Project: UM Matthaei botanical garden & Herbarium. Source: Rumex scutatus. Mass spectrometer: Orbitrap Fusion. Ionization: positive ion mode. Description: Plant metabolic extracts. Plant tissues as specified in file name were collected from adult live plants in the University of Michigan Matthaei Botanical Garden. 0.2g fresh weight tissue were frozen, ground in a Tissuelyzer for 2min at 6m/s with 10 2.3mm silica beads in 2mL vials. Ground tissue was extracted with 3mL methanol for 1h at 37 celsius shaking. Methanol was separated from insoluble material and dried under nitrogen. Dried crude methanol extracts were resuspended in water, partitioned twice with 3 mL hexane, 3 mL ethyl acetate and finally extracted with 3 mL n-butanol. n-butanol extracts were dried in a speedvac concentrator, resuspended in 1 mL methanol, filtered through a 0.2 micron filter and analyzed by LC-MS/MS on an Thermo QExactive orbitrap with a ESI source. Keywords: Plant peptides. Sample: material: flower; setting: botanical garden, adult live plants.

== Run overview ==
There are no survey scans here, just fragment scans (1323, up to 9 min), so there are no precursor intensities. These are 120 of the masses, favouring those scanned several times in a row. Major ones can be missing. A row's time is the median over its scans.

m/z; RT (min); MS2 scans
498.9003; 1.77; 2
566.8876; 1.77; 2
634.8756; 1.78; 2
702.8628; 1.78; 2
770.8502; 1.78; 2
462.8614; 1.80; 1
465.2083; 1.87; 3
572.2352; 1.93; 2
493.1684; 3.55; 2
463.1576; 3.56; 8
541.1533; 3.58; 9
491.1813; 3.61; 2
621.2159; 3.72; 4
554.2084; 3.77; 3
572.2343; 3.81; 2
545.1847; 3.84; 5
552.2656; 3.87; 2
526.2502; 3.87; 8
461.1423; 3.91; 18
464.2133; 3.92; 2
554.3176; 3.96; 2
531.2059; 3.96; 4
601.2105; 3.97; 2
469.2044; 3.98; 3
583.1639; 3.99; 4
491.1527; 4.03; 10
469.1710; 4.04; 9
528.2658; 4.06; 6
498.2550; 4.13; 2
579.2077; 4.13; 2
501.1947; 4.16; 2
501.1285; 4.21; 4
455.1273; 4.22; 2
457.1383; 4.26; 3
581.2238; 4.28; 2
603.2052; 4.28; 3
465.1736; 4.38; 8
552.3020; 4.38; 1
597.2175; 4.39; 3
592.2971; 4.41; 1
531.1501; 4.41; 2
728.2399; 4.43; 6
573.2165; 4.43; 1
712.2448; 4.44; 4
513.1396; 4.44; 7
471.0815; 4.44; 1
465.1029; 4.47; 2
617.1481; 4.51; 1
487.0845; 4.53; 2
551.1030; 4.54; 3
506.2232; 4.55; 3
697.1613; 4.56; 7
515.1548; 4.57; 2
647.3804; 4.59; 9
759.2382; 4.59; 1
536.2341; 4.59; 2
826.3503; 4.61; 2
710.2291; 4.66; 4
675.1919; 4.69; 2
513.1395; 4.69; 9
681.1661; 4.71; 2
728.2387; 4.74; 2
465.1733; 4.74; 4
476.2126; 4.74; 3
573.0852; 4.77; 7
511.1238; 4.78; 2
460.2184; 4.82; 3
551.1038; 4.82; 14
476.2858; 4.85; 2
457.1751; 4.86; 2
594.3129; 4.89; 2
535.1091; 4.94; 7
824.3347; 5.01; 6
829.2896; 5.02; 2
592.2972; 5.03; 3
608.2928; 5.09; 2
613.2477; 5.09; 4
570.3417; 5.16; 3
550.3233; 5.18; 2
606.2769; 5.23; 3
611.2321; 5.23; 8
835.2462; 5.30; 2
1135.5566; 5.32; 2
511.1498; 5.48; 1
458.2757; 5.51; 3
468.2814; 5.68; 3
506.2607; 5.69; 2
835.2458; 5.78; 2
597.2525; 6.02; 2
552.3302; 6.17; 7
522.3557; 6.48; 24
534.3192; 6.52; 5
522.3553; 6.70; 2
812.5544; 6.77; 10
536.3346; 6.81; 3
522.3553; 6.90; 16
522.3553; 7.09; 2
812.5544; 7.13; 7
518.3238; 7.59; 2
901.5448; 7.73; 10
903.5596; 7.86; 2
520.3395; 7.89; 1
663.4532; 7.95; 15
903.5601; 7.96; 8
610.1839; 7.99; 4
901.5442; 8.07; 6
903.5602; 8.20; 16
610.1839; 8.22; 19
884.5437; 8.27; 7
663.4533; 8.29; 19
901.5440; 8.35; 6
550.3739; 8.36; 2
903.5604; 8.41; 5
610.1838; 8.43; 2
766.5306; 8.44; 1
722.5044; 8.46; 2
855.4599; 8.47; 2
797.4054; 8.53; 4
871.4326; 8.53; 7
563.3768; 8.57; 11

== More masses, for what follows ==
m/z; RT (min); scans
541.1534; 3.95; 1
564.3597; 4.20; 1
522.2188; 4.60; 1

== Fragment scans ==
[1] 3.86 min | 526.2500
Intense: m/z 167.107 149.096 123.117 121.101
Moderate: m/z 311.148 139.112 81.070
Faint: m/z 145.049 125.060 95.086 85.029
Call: [M+NH4]+ of C22H36O13; a weak lead is CC(=CCOC1OC(CO)C(O)C(O)C1O)CCC=C(C)C(=O)OC1OC(CO)C(O)C(O)C1O or something close to it. Confidence 0.51.
Chance of each structure for C22H36O13 [M+NH4]+: CC(=CCOC1OC(CO)C(O)C(O)C1O)CCC=C(C)C(=O)OC1OC(CO)C(O)C(O)C1O, p=0.20; 6-O-Oleuropeoylsucrose, CC(C)(O)C1CC=C(C(=O)OCC2OC(OC3(CO)OC(CO)C(O)C3O)C(O)C(O)C2O)CC1, p=0.03; not listed, p=0.77
Fragment ions: 167.107: C10H15O2+; 149.096: C10H13O+; 139.112: C9H15O+; 125.060: C7H9O2+; 123.117: C9H15+; 121.101: C9H13+; 85.029: C4H5O2+; 81.070: C6H9+

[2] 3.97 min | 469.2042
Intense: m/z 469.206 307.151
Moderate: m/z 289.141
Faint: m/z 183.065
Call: [M+Na]+ of C21H34O10; a weak lead is CC(=CCC(COC1OC(CO)C(O)C(O)C1O)C(C)C(=O)O)CC1CC(C)C(=O)O1 or something close to it. Confidence 0.60.
Chance of each structure for C21H34O10 [M+Na]+: CC(=CCC(COC1OC(CO)C(O)C(O)C1O)C(C)C(=O)O)CC1CC(C)C(=O)O1, p=0.23; not listed, p=0.77
Fragment ions: 469.206: C21H34NaO10+ precursor; 307.151: C15H24NaO5+; 289.141: C15H22NaO4+; 183.065: C9H11O4+

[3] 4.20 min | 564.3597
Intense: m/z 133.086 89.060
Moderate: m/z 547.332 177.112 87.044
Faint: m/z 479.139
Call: Formula C24H50O13, ion [M+NH4]+. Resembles dodecaethylene glycol (OCCOCCOCCOCCOCCOCCOCCOCCOCCOCCOCCOCCO) but not peak for peak; possibly an isomer. (Organic oxygen compounds / Organooxygen compounds).
Fragment ions: 547.332: C24H51O13+; 177.112: C8H17O4+; 133.086: C6H13O3+; 89.060: C4H9O2+; 87.044: C4H7O2+

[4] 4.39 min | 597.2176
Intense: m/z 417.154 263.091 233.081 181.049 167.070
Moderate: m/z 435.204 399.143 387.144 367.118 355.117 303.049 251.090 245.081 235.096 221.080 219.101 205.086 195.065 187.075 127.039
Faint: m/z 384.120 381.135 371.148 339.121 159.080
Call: [M+H]+ of C28H36O14; a weak lead is COc1cc(C(=O)C2COC(c3cc(OC)c(OC4OC(CO)C(O)C(O)C4O)c(OC)c3)C2CO)cc(OC)c1O or something close to it. Confidence 0.52. Likely class: Lignan glycosides.
Fragment ions: 435.204: C23H31O8+; 417.154: C22H25O8+; 399.143: C22H23O7+; 387.144: C21H23O7+; 355.117: C20H19O6+; 303.049: C15H11O7+; 263.091: C14H15O5+; 251.090: C13H15O5+; 245.081: C14H13O4+; 235.096: C13H15O4+; 233.081: C13H13O4+; 221.080: C12H13O4+; 219.101: C13H15O3+; 205.086: C12H13O3+; 195.065: C10H11O4+; 187.075: C12H11O2+; 181.049: C9H9O4+; 167.070: C9H11O3+; 159.080: C11H11O+; 127.039: C6H7O3+

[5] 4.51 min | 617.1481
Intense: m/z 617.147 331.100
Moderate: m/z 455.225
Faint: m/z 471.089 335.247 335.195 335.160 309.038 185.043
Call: [M+Na]+ of C27H30O15; probably kaempferol-3-O-rutinoside, CC1OC(OCC2OC(Oc3c(-c4ccc(O)cc4)oc4cc(O)cc(O)c4c3=O)C(O)C(O)C2O)C(O)C(O)C1O or a near isomer. Confidence 0.72. Likely class: Flavonoids.
Fragment ions: 617.147: C27H30NaO15+ precursor; 331.100: C12H20NaO9+

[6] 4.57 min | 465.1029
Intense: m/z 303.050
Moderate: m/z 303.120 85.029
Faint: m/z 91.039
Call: Putatively Hyperoside (C21H20O12, [M+H]+): O=c1c(OC2OC(CO)C(O)C(O)C2O)c(-c2ccc(O)c(O)c2)oc2cc(O)cc(O)c12 Ambiguous: Isoquercitroside (O=c1c(OC2OC(C(O)CO)C(O)C2O)c(-c2ccc(O)c(O)c2)oc2cc(O)cc(O)c12) fits too. (Phenylpropanoids and polyketides / Flavonoids).
Fragment ions: 303.050: C15H11O7+; 91.039: C3H7O3+; 85.029: C4H5O2+

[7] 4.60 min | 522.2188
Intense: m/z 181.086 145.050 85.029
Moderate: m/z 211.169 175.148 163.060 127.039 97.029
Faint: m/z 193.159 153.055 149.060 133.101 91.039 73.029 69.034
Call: [M+NH4]+ of C22H32O13; a weak lead is C=CCc1cc(OC)c(OC2OC(CO)C(O)C(O)C2O)c(OC2OC(CO)C(O)C(O)C2O)c1 or something close to it. Confidence 0.51. Likely class: Organooxygen compounds.
Fragment ions: 211.169: C13H23O2+; 193.159: C13H21O+; 181.086: C10H13O3+; 175.148: C13H19+; 163.060: C6H11O5+; 149.060: C9H9O2+; 145.050: C6H9O4+; 133.101: C10H13+; 127.039: C6H7O3+; 97.029: C5H5O2+; 91.039: C3H7O3+; 85.029: C4H5O2+; 69.034: C4H5O+

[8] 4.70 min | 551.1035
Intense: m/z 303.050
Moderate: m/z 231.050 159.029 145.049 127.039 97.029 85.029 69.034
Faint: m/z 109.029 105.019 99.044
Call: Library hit: Quercetin 3-O-malonylglucoside; C24H22O15; [M+H]+; O=C(O)CC(=O)OCC1OC(Oc2c(-c3ccc(O)c(O)c3)oc3cc(O)cc(O)c3c2=O)C(O)C(O)C1O. No standard was run, so an isomer is possible. (Phenylpropanoids and polyketides > Flavonoids).
Fragment ions: 303.050: C15H11O7+; 231.050: C9H11O7+; 159.029: C6H7O5+; 145.049: C6H9O4+; 127.039: C6H7O3+; 109.029: C6H5O2+; 105.019: C3H5O4+; 99.044: C5H7O2+; 97.029: C5H5O2+; 85.029: C4H5O2+; 69.034: C4H5O+

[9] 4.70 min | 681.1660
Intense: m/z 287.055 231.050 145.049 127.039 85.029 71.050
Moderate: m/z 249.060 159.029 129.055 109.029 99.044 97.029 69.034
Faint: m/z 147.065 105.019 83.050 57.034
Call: [M+H]+ of C30H32O18; a weak lead is Kaempferol 3-(6G-malonylneohesperidoside), CC1OC(OC2C(Oc3c(-c4ccc(O)cc4)oc4cc(O)cc(O)c4c3=O)OC(COC(=O)CC(=O)O)C(O)C2O)C(O)C(O)C1O or something close to it. Confidence 0.53. Likely class: Flavonoids.
Chance of each structure for C30H32O18 [M+H]+: Kaempferol 3-(6G-malonylneohesperidoside), CC1OC(OC2C(Oc3c(-c4ccc(O)cc4)oc4cc(O)cc(O)c4c3=O)OC(COC(=O)CC(=O)O)C(O)C2O)C(O)C(O)C1O, p=0.18; not listed, p=0.82
Fragment ions: 287.055: C15H11O6+; 249.060: C9H13O8+; 231.050: C9H11O7+; 159.029: C6H7O5+; 147.065: C6H11O4+; 145.049: C6H9O4+; 129.055: C6H9O3+; 127.039: C6H7O3+; 109.029: C6H5O2+; 99.044: C5H7O2+; 97.029: C5H5O2+; 85.029: C4H5O2+; 71.050: C4H7O+; 69.034: C4H5O+

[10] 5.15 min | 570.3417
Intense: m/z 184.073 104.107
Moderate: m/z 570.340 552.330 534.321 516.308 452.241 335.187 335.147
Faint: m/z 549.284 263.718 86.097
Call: A weak lead: LPC 18:1;O3, C26H52NO10P, [M+H]+. Confidence 0.93.
Fragment ions: 570.340: C26H53NO10P+ precursor; 552.330: C26H51NO9P+; 534.321: C26H49NO8P+; 516.308: C26H47NO7P+; 452.241: C20H39NO8P+; 335.147: C11H28O9P+; 184.073: C5H15NO4P+; 104.107: C5H14NO+

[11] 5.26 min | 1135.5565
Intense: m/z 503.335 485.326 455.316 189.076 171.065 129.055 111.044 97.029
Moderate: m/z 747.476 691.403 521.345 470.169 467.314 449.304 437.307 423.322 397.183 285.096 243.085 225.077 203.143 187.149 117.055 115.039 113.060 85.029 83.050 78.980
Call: [M+H]+ of C54H86O25; a weak lead is CC(=O)OC1C(O)C(OC2C(OC(=O)C34CCC(C)(C)CC3C3=CCC5C6(C)CC(O)C(OC7OC(CO)C(O)C(O)C7O)C(CO)(CO)C6CCC5(C)C3(C)CC4O)OCC(O)C2O)OC(C)C1OC1OCC(O)C(O)C1O or something close to it. Confidence 0.52. Likely class: Prenol lipids.
Fragment ions: 747.476: C35H71O16+; 691.403: C38H59O11+; 503.335: C30H47O6+; 485.326: C30H45O5+; 467.314: C30H43O4+; 455.316: C29H43O4+; 449.304: C30H41O3+; 437.307: C29H41O3+; 285.096: C13H17O7+; 225.077: C11H13O5+; 203.143: C14H19O+; 189.076: C8H13O5+; 187.149: C14H19+; 171.065: C8H11O4+; 129.055: C6H9O3+; 117.055: C5H9O3+; 115.039: C5H7O3+; 113.060: C6H9O2+; 111.044: C6H7O2+; 97.029: C5H5O2+; 85.029: C4H5O2+; 83.050: C5H7O+

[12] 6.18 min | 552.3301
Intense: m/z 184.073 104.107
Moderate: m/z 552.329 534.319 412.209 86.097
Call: A weak lead: LPC 18:2;O2, C26H50NO9P, [M+H]+. Confidence 0.91.
Fragment ions: 552.329: C26H51NO9P+ precursor; 534.319: C26H49NO8P+; 412.209: C17H35NO8P+; 184.073: C5H15NO4P+; 104.107: C5H14NO+; 86.097: C5H12N+

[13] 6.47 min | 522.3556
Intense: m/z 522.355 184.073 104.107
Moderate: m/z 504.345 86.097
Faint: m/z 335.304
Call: Level 3: LPC 18:1 | C26H52NO7P | [M+H]+.
Fragment ions: 522.355: C26H53NO7P+ precursor; 504.345: C26H51NO6P+; 184.073: C5H15NO4P+; 104.107: C5H14NO+; 86.097: C5H12N+

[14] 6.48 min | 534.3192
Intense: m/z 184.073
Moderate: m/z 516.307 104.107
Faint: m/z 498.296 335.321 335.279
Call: [M+H]+ of PC 18:2, C26H48NO8P. Confidence 0.91.
Fragment ions: 516.307: C26H47NO7P+; 184.073: C5H15NO4P+; 104.107: C5H14NO+

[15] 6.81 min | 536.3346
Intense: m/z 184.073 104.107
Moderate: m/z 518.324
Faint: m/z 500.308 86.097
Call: A weak lead: LPC 18:2;O, C26H50NO8P, [M+H]+. Confidence 0.95.
Fragment ions: 518.324: C26H49NO7P+; 184.073: C5H15NO4P+; 104.107: C5H14NO+; 86.097: C5H12N+

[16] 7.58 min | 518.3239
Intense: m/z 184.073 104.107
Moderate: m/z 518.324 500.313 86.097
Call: Fragments are those of a lysophosphatidylcholine. Mass fits LPC 18:3, C26H48NO7P, as [M+H]+. Double-bond position and branching are not determined.
Fragment ions: 518.324: C26H49NO7P+ precursor; 500.313: C26H47NO6P+; 184.073: C5H15NO4P+; 104.107: C5H14NO+; 86.097: C5H12N+

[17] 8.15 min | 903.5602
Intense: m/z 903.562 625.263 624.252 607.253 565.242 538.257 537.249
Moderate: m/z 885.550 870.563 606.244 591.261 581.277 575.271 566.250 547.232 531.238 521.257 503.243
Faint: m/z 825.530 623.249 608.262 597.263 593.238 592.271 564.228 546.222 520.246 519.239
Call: [M+H]+ of C55H74N4O7; a weak lead is C=Cc1c(C)c2cc3nc(c4c5nc(cc6[nH]c(cc1[nH]2)c(C)c6CC)C(C)=C5C(=O)OC4(O)C(=O)OC)C(CCC(=O)OCC=C(C)CCCC(C)CCCC(C)CCCC(C)C)C3C or something close to it. Confidence 0.61. Likely class: Tetrapyrroles and derivatives.
Fragment ions: 903.562: C55H75N4O7+ precursor; 885.550: C55H73N4O6+; 825.530: C53H69N4O4+; 625.263: C35H37N4O7+; 623.249: C35H35N4O7+; 607.253: C35H35N4O6+; 593.238: C34H33N4O6+; 592.271: C37H38NO6+; 591.261: C35H35N4O5+; 581.277: C34H37N4O5+; 565.242: C33H33N4O5+; 537.249: C32H33N4O4+; 521.257: C32H33N4O3+

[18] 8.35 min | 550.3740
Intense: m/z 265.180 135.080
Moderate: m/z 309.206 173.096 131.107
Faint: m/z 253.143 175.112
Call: Tentatively CCCCOCCOCC(O)COc1ccc(C(C)(C)c2ccc(OCC(O)COCCCC)cc2)cc1 (C31H48O7, [M+NH4]+). Confidence 0.65. Likely class: Benzene and substituted derivatives.
Chance of each structure for C31H48O7 [M+NH4]+: CCCCOCCOCC(O)COc1ccc(C(C)(C)c2ccc(OCC(O)COCCCC)cc2)cc1, p=0.65; CC(C)COCCOCC(O)COc1ccc(C(C)(C)c2ccc(OCC(O)COCC(C)C)cc2)cc1 (in silico), p=0.03; not listed, p=0.32
Fragment ions: 309.206: C18H29O4+; 265.180: C16H25O3+; 253.143: C14H21O4+; 173.096: C12H13O+; 135.080: C9H11O+; 131.107: C7H15O2+

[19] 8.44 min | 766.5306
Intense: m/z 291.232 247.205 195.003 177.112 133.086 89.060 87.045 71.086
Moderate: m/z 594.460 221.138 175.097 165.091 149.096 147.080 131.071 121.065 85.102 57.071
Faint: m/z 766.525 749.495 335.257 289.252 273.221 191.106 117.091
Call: [M+NH4]+ of C39H72O13; a weak lead is CCCCCCCCCc1ccc(OCCOCCOCCOCCOCCOCCOCCOCCOCCOCCOCCOCCO)cc1 or something close to it. Confidence 0.52.
Chance of each structure for C39H72O13 [M+NH4]+: CCCCCCCCCc1ccc(OCCOCCOCCOCCOCCOCCOCCOCCOCCOCCOCCOCCO)cc1, p=0.33; CCCCCCC(C)(C)c1ccc(OCCOCCOCCOCCOCCOCCOCCOCCOCCOCCOCCOCCO)cc1, p=0.04; not listed, p=0.63
Fragment ions: 766.525: C39H76NO13+ precursor; 594.460: C31H64NO9+; 291.232: C19H31O2+; 247.205: C17H27O+; 221.138: C10H21O5+; 177.112: C8H17O4+; 175.097: C8H15O4+; 165.091: C10H13O2+; 149.096: C10H13O+; 147.080: C10H11O+; 133.086: C6H13O3+; 131.071: C6H11O3+; 121.065: C8H9O+; 89.060: C4H9O2+; 87.045: C4H7O2+; 85.102: C6H13+; 71.086: C5H11+; 57.071: C4H9+

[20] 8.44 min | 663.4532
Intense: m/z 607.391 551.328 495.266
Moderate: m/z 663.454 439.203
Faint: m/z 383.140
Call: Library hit: Tris(2,4-di-tert-butylphenyl)phosphate; C42H63O4P; [M+H]+; CC(C)(C)c1ccc(OP(=O)(Oc2ccc(C(C)(C)C)cc2C(C)(C)C)Oc2ccc(C(C)(C)C)cc2C(C)(C)C)c(C(C)(C)C)c1. Belongs to Organic phosphoric acids and derivatives.
Fragment ions: 663.454: C42H64O4P+ precursor; 607.391: C38H56O4P+; 551.328: C34H48O4P+; 495.266: C30H40O4P+; 439.203: C26H32O4P+; 383.140: C22H24O4P+

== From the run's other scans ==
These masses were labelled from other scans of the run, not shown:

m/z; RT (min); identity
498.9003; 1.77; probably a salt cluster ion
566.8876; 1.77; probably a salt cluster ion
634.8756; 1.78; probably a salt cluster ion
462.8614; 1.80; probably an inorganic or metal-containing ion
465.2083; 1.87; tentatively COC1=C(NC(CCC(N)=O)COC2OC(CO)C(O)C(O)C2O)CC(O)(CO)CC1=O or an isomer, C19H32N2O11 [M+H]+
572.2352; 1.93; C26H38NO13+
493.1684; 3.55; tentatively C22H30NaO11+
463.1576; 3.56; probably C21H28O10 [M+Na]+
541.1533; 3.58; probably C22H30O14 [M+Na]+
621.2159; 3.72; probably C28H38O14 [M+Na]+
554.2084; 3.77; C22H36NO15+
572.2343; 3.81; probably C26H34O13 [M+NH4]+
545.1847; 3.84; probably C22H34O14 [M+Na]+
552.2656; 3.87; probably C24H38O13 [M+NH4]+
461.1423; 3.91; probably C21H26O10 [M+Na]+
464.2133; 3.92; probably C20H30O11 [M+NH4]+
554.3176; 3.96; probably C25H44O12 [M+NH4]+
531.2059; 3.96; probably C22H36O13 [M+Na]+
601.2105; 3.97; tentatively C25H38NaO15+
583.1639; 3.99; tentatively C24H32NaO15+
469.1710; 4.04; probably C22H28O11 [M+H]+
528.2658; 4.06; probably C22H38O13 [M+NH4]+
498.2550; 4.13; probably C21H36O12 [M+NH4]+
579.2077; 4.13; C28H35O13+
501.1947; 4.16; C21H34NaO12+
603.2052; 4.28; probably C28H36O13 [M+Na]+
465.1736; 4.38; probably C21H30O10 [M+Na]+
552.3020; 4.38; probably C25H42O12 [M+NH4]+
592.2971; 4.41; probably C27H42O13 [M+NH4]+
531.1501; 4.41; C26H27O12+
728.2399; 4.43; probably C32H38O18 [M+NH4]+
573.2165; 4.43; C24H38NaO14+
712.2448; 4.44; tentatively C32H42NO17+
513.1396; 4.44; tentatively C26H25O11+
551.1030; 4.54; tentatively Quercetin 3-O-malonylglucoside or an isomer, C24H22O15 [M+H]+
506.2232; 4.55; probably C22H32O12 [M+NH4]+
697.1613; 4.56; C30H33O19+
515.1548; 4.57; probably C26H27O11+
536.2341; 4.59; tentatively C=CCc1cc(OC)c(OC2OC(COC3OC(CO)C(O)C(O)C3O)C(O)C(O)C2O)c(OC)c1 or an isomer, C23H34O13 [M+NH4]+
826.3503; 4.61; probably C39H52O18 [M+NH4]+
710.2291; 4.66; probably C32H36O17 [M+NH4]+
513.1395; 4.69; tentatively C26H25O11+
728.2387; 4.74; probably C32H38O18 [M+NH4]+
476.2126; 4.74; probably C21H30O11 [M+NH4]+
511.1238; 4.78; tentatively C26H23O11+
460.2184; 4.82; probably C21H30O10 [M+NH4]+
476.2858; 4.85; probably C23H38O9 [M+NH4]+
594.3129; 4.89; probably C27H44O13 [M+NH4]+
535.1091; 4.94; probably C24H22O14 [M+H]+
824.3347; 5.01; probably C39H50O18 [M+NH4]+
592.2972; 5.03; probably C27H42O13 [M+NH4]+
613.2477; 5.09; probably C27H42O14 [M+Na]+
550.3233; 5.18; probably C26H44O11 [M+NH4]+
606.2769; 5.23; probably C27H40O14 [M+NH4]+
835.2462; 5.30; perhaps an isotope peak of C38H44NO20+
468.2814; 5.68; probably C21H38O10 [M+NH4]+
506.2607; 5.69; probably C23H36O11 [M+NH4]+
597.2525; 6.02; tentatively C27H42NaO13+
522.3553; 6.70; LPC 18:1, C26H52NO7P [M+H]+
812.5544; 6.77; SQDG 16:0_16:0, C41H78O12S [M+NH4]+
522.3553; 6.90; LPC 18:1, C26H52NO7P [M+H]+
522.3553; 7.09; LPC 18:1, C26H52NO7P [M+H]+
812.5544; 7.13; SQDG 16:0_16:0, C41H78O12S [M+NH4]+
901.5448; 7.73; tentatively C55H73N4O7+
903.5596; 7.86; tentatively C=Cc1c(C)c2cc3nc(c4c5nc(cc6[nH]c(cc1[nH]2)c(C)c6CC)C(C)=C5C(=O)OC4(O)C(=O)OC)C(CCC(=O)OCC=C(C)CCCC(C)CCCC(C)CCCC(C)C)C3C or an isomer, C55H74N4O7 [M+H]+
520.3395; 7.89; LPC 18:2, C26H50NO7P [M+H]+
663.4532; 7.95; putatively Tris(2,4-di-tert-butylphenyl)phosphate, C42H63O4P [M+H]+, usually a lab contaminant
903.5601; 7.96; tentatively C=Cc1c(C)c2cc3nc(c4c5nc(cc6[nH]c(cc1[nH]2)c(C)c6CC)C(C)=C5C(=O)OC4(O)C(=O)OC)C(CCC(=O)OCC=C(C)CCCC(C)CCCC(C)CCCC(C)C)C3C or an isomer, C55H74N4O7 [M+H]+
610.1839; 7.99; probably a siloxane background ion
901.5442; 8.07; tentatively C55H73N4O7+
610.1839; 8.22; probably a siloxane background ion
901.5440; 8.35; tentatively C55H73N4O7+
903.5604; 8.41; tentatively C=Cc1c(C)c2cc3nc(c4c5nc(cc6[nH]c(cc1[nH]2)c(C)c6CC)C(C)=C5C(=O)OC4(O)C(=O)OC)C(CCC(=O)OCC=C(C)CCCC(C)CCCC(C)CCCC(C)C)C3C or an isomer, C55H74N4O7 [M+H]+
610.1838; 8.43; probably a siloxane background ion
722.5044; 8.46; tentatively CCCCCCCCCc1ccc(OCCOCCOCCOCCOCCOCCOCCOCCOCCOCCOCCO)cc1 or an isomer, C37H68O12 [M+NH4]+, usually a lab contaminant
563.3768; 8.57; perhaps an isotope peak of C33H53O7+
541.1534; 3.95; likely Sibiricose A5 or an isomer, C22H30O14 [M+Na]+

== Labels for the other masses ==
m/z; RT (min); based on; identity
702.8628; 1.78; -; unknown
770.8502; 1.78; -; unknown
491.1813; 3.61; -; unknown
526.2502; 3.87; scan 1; tentatively CC(=CCOC1OC(CO)C(O)C(O)C1O)CCC=C(C)C(=O)OC1OC(CO)C(O)C(O)C1O or an isomer, C22H36O13 [M+NH4]+
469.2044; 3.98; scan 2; tentatively CC(=CCC(COC1OC(CO)C(O)C(O)C1O)C(C)C(=O)O)CC1CC(C)C(=O)O1 or an isomer, C21H34O10 [M+Na]+
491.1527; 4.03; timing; probably [M+Na]+ of the molecule that gives 469.1710 (C22H28O11)
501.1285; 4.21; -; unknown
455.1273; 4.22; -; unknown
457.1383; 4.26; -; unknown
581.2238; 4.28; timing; probably [M+H]+ of the molecule that gives 603.2052 (C28H36O13)
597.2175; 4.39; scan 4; tentatively COc1cc(C(=O)C2COC(c3cc(OC)c(OC4OC(CO)C(O)C(O)C4O)c(OC)c3)C2CO)cc(OC)c1O or an isomer, C28H36O14 [M+H]+
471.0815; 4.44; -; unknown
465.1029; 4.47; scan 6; putatively Hyperoside or an isomer, C21H20O12 [M+H]+
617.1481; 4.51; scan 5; likely kaempferol-3-O-rutinoside or an isomer, C27H30O15 [M+Na]+
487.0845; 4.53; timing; probably [M+Na]+ of the molecule that gives 465.1029 (putatively Hyperoside or an isomer)
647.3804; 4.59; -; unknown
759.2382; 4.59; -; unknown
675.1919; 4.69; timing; probably [M+H-2H2O]+ of the molecule that gives 728.2387 (C32H38O18)
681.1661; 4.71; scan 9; tentatively Kaempferol 3-(6G-malonylneohesperidoside) or an isomer, C30H32O18 [M+H]+
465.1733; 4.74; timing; probably [M+Na]+ of the molecule that gives 460.2184 (C21H30O10)
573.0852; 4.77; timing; probably [M+Na]+ of the molecule that gives 551.1038 (putatively Quercetin 3-O-malonylglucoside or an isomer)
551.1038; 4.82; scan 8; putatively Quercetin 3-O-malonylglucoside or an isomer, C24H22O15 [M+H]+
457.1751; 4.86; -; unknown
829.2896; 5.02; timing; probably [M+Na]+ of the molecule that gives 824.3347 (C39H50O18)
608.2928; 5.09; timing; probably [M+NH4]+ of the molecule that gives 613.2477 (C27H42O14)
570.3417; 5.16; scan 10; tentatively LPC 18:1;O3, C26H52NO10P [M+H]+
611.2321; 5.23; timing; probably [M+Na]+ of the molecule that gives 606.2769 (C27H40O14)
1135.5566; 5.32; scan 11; tentatively CC(=O)OC1C(O)C(OC2C(OC(=O)C34CCC(C)(C)CC3C3=CCC5C6(C)CC(O)C(OC7OC(CO)C(O)C(O)C7O)C(CO)(CO)C6CCC5(C)C3(C)CC4O)OCC(O)C2O)OC(C)C1OC1OCC(O)C(O)C1O or an isomer, C54H86O25 [M+H]+
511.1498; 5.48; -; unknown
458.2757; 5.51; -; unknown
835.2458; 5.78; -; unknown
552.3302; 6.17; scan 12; tentatively LPC 18:2;O2, C26H50NO9P [M+H]+
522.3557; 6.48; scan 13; LPC 18:1, C26H52NO7P [M+H]+
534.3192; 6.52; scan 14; PC 18:2, C26H48NO8P [M+H]+
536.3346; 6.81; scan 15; tentatively LPC 18:2;O, C26H50NO8P [M+H]+
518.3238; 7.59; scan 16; LPC 18:3, C26H48NO7P [M+H]+
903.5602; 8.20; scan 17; tentatively C=Cc1c(C)c2cc3nc(c4c5nc(cc6[nH]c(cc1[nH]2)c(C)c6CC)C(C)=C5C(=O)OC4(O)C(=O)OC)C(CCC(=O)OCC=C(C)CCCC(C)CCCC(C)CCCC(C)C)C3C or an isomer, C55H74N4O7 [M+H]+
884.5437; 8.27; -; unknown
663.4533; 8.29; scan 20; putatively Tris(2,4-di-tert-butylphenyl)phosphate, C42H63O4P [M+H]+, usually a lab contaminant
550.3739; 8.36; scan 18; tentatively CCCCOCCOCC(O)COc1ccc(C(C)(C)c2ccc(OCC(O)COCCCC)cc2)cc1, C31H48O7 [M+NH4]+, usually a lab contaminant
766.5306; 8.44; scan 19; tentatively CCCCCCCCCc1ccc(OCCOCCOCCOCCOCCOCCOCCOCCOCCOCCOCCOCCO)cc1 or an isomer, C39H72O13 [M+NH4]+, usually a lab contaminant
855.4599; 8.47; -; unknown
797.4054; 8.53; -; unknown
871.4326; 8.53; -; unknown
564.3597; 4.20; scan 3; tentatively dodecaethylene glycol or an isomer, C24H50O13 [M+NH4]+, usually a lab contaminant
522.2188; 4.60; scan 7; tentatively C=CCc1cc(OC)c(OC2OC(CO)C(O)C(O)C2O)c(OC2OC(CO)C(O)C(O)C2O)c1 or an isomer, C22H32O13 [M+NH4]+

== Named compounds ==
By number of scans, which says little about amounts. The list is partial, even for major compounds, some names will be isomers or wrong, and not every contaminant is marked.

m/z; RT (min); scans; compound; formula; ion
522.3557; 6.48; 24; LPC 18:1; C26H52NO7P; [M+H]+
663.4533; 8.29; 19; putatively Tris(2,4-di-tert-butylphenyl)phosphate, usually a lab contaminant; C42H63O4P; [M+H]+
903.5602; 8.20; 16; tentatively C=Cc1c(C)c2cc3nc(c4c5nc(cc6[nH]c(cc1[nH]2)c(C)c6CC)C(C)=C5C(=O)OC4(O)C(=O)OC)C(CCC(=O)OCC=C(C)CCCC(C)CCCC(C)CCCC(C)C)C3C or an isomer; C55H74N4O7; [M+H]+
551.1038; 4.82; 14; putatively Quercetin 3-O-malonylglucoside or an isomer; C24H22O15; [M+H]+
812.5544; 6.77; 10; SQDG 16:0_16:0; C41H78O12S; [M+NH4]+
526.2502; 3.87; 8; tentatively CC(=CCOC1OC(CO)C(O)C(O)C1O)CCC=C(C)C(=O)OC1OC(CO)C(O)C(O)C1O or an isomer; C22H36O13; [M+NH4]+
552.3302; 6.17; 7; tentatively LPC 18:2;O2; C26H50NO9P; [M+H]+
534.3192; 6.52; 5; PC 18:2; C26H48NO8P; [M+H]+
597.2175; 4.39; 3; tentatively COc1cc(C(=O)C2COC(c3cc(OC)c(OC4OC(CO)C(O)C(O)C4O)c(OC)c3)C2CO)cc(OC)c1O or an isomer; C28H36O14; [M+H]+
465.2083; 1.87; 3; tentatively COC1=C(NC(CCC(N)=O)COC2OC(CO)C(O)C(O)C2O)CC(O)(CO)CC1=O or an isomer; C19H32N2O11; [M+H]+
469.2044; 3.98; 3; tentatively CC(=CCC(COC1OC(CO)C(O)C(O)C1O)C(C)C(=O)O)CC1CC(C)C(=O)O1 or an isomer; C21H34O10; [M+Na]+
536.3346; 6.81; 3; tentatively LPC 18:2;O; C26H50NO8P; [M+H]+
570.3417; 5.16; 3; tentatively LPC 18:1;O3; C26H52NO10P; [M+H]+
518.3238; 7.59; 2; LPC 18:3; C26H48NO7P; [M+H]+
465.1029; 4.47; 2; putatively Hyperoside or an isomer; C21H20O12; [M+H]+
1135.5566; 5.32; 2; tentatively CC(=O)OC1C(O)C(OC2C(OC(=O)C34CCC(C)(C)CC3C3=CCC5C6(C)CC(O)C(OC7OC(CO)C(O)C(O)C7O)C(CO)(CO)C6CCC5(C)C3(C)CC4O)OCC(O)C2O)OC(C)C1OC1OCC(O)C(O)C1O or an isomer; C54H86O25; [M+H]+
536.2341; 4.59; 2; tentatively C=CCc1cc(OC)c(OC2OC(COC3OC(CO)C(O)C(O)C3O)C(O)C(O)C2O)c(OC)c1 or an isomer; C23H34O13; [M+NH4]+
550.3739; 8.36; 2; tentatively CCCCOCCOCC(O)COc1ccc(C(C)(C)c2ccc(OCC(O)COCCCC)cc2)cc1, usually a lab contaminant; C31H48O7; [M+NH4]+
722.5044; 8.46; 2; tentatively CCCCCCCCCc1ccc(OCCOCCOCCOCCOCCOCCOCCOCCOCCOCCOCCO)cc1 or an isomer, usually a lab contaminant; C37H68O12; [M+NH4]+
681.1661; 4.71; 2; tentatively Kaempferol 3-(6G-malonylneohesperidoside) or an isomer; C30H32O18; [M+H]+
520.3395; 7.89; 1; LPC 18:2; C26H50NO7P; [M+H]+
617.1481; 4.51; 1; likely kaempferol-3-O-rutinoside or an isomer; C27H30O15; [M+Na]+
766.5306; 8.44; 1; tentatively CCCCCCCCCc1ccc(OCCOCCOCCOCCOCCOCCOCCOCCOCCOCCOCCOCCO)cc1 or an isomer, usually a lab contaminant; C39H72O13; [M+NH4]+
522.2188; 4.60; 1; tentatively C=CCc1cc(OC)c(OC2OC(CO)C(O)C(O)C2O)c(OC2OC(CO)C(O)C(O)C2O)c1 or an isomer; C22H32O13; [M+NH4]+
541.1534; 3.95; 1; likely Sibiricose A5 or an isomer; C22H30O14; [M+Na]+
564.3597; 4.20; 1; tentatively dodecaethylene glycol or an isomer, usually a lab contaminant; C24H50O13; [M+NH4]+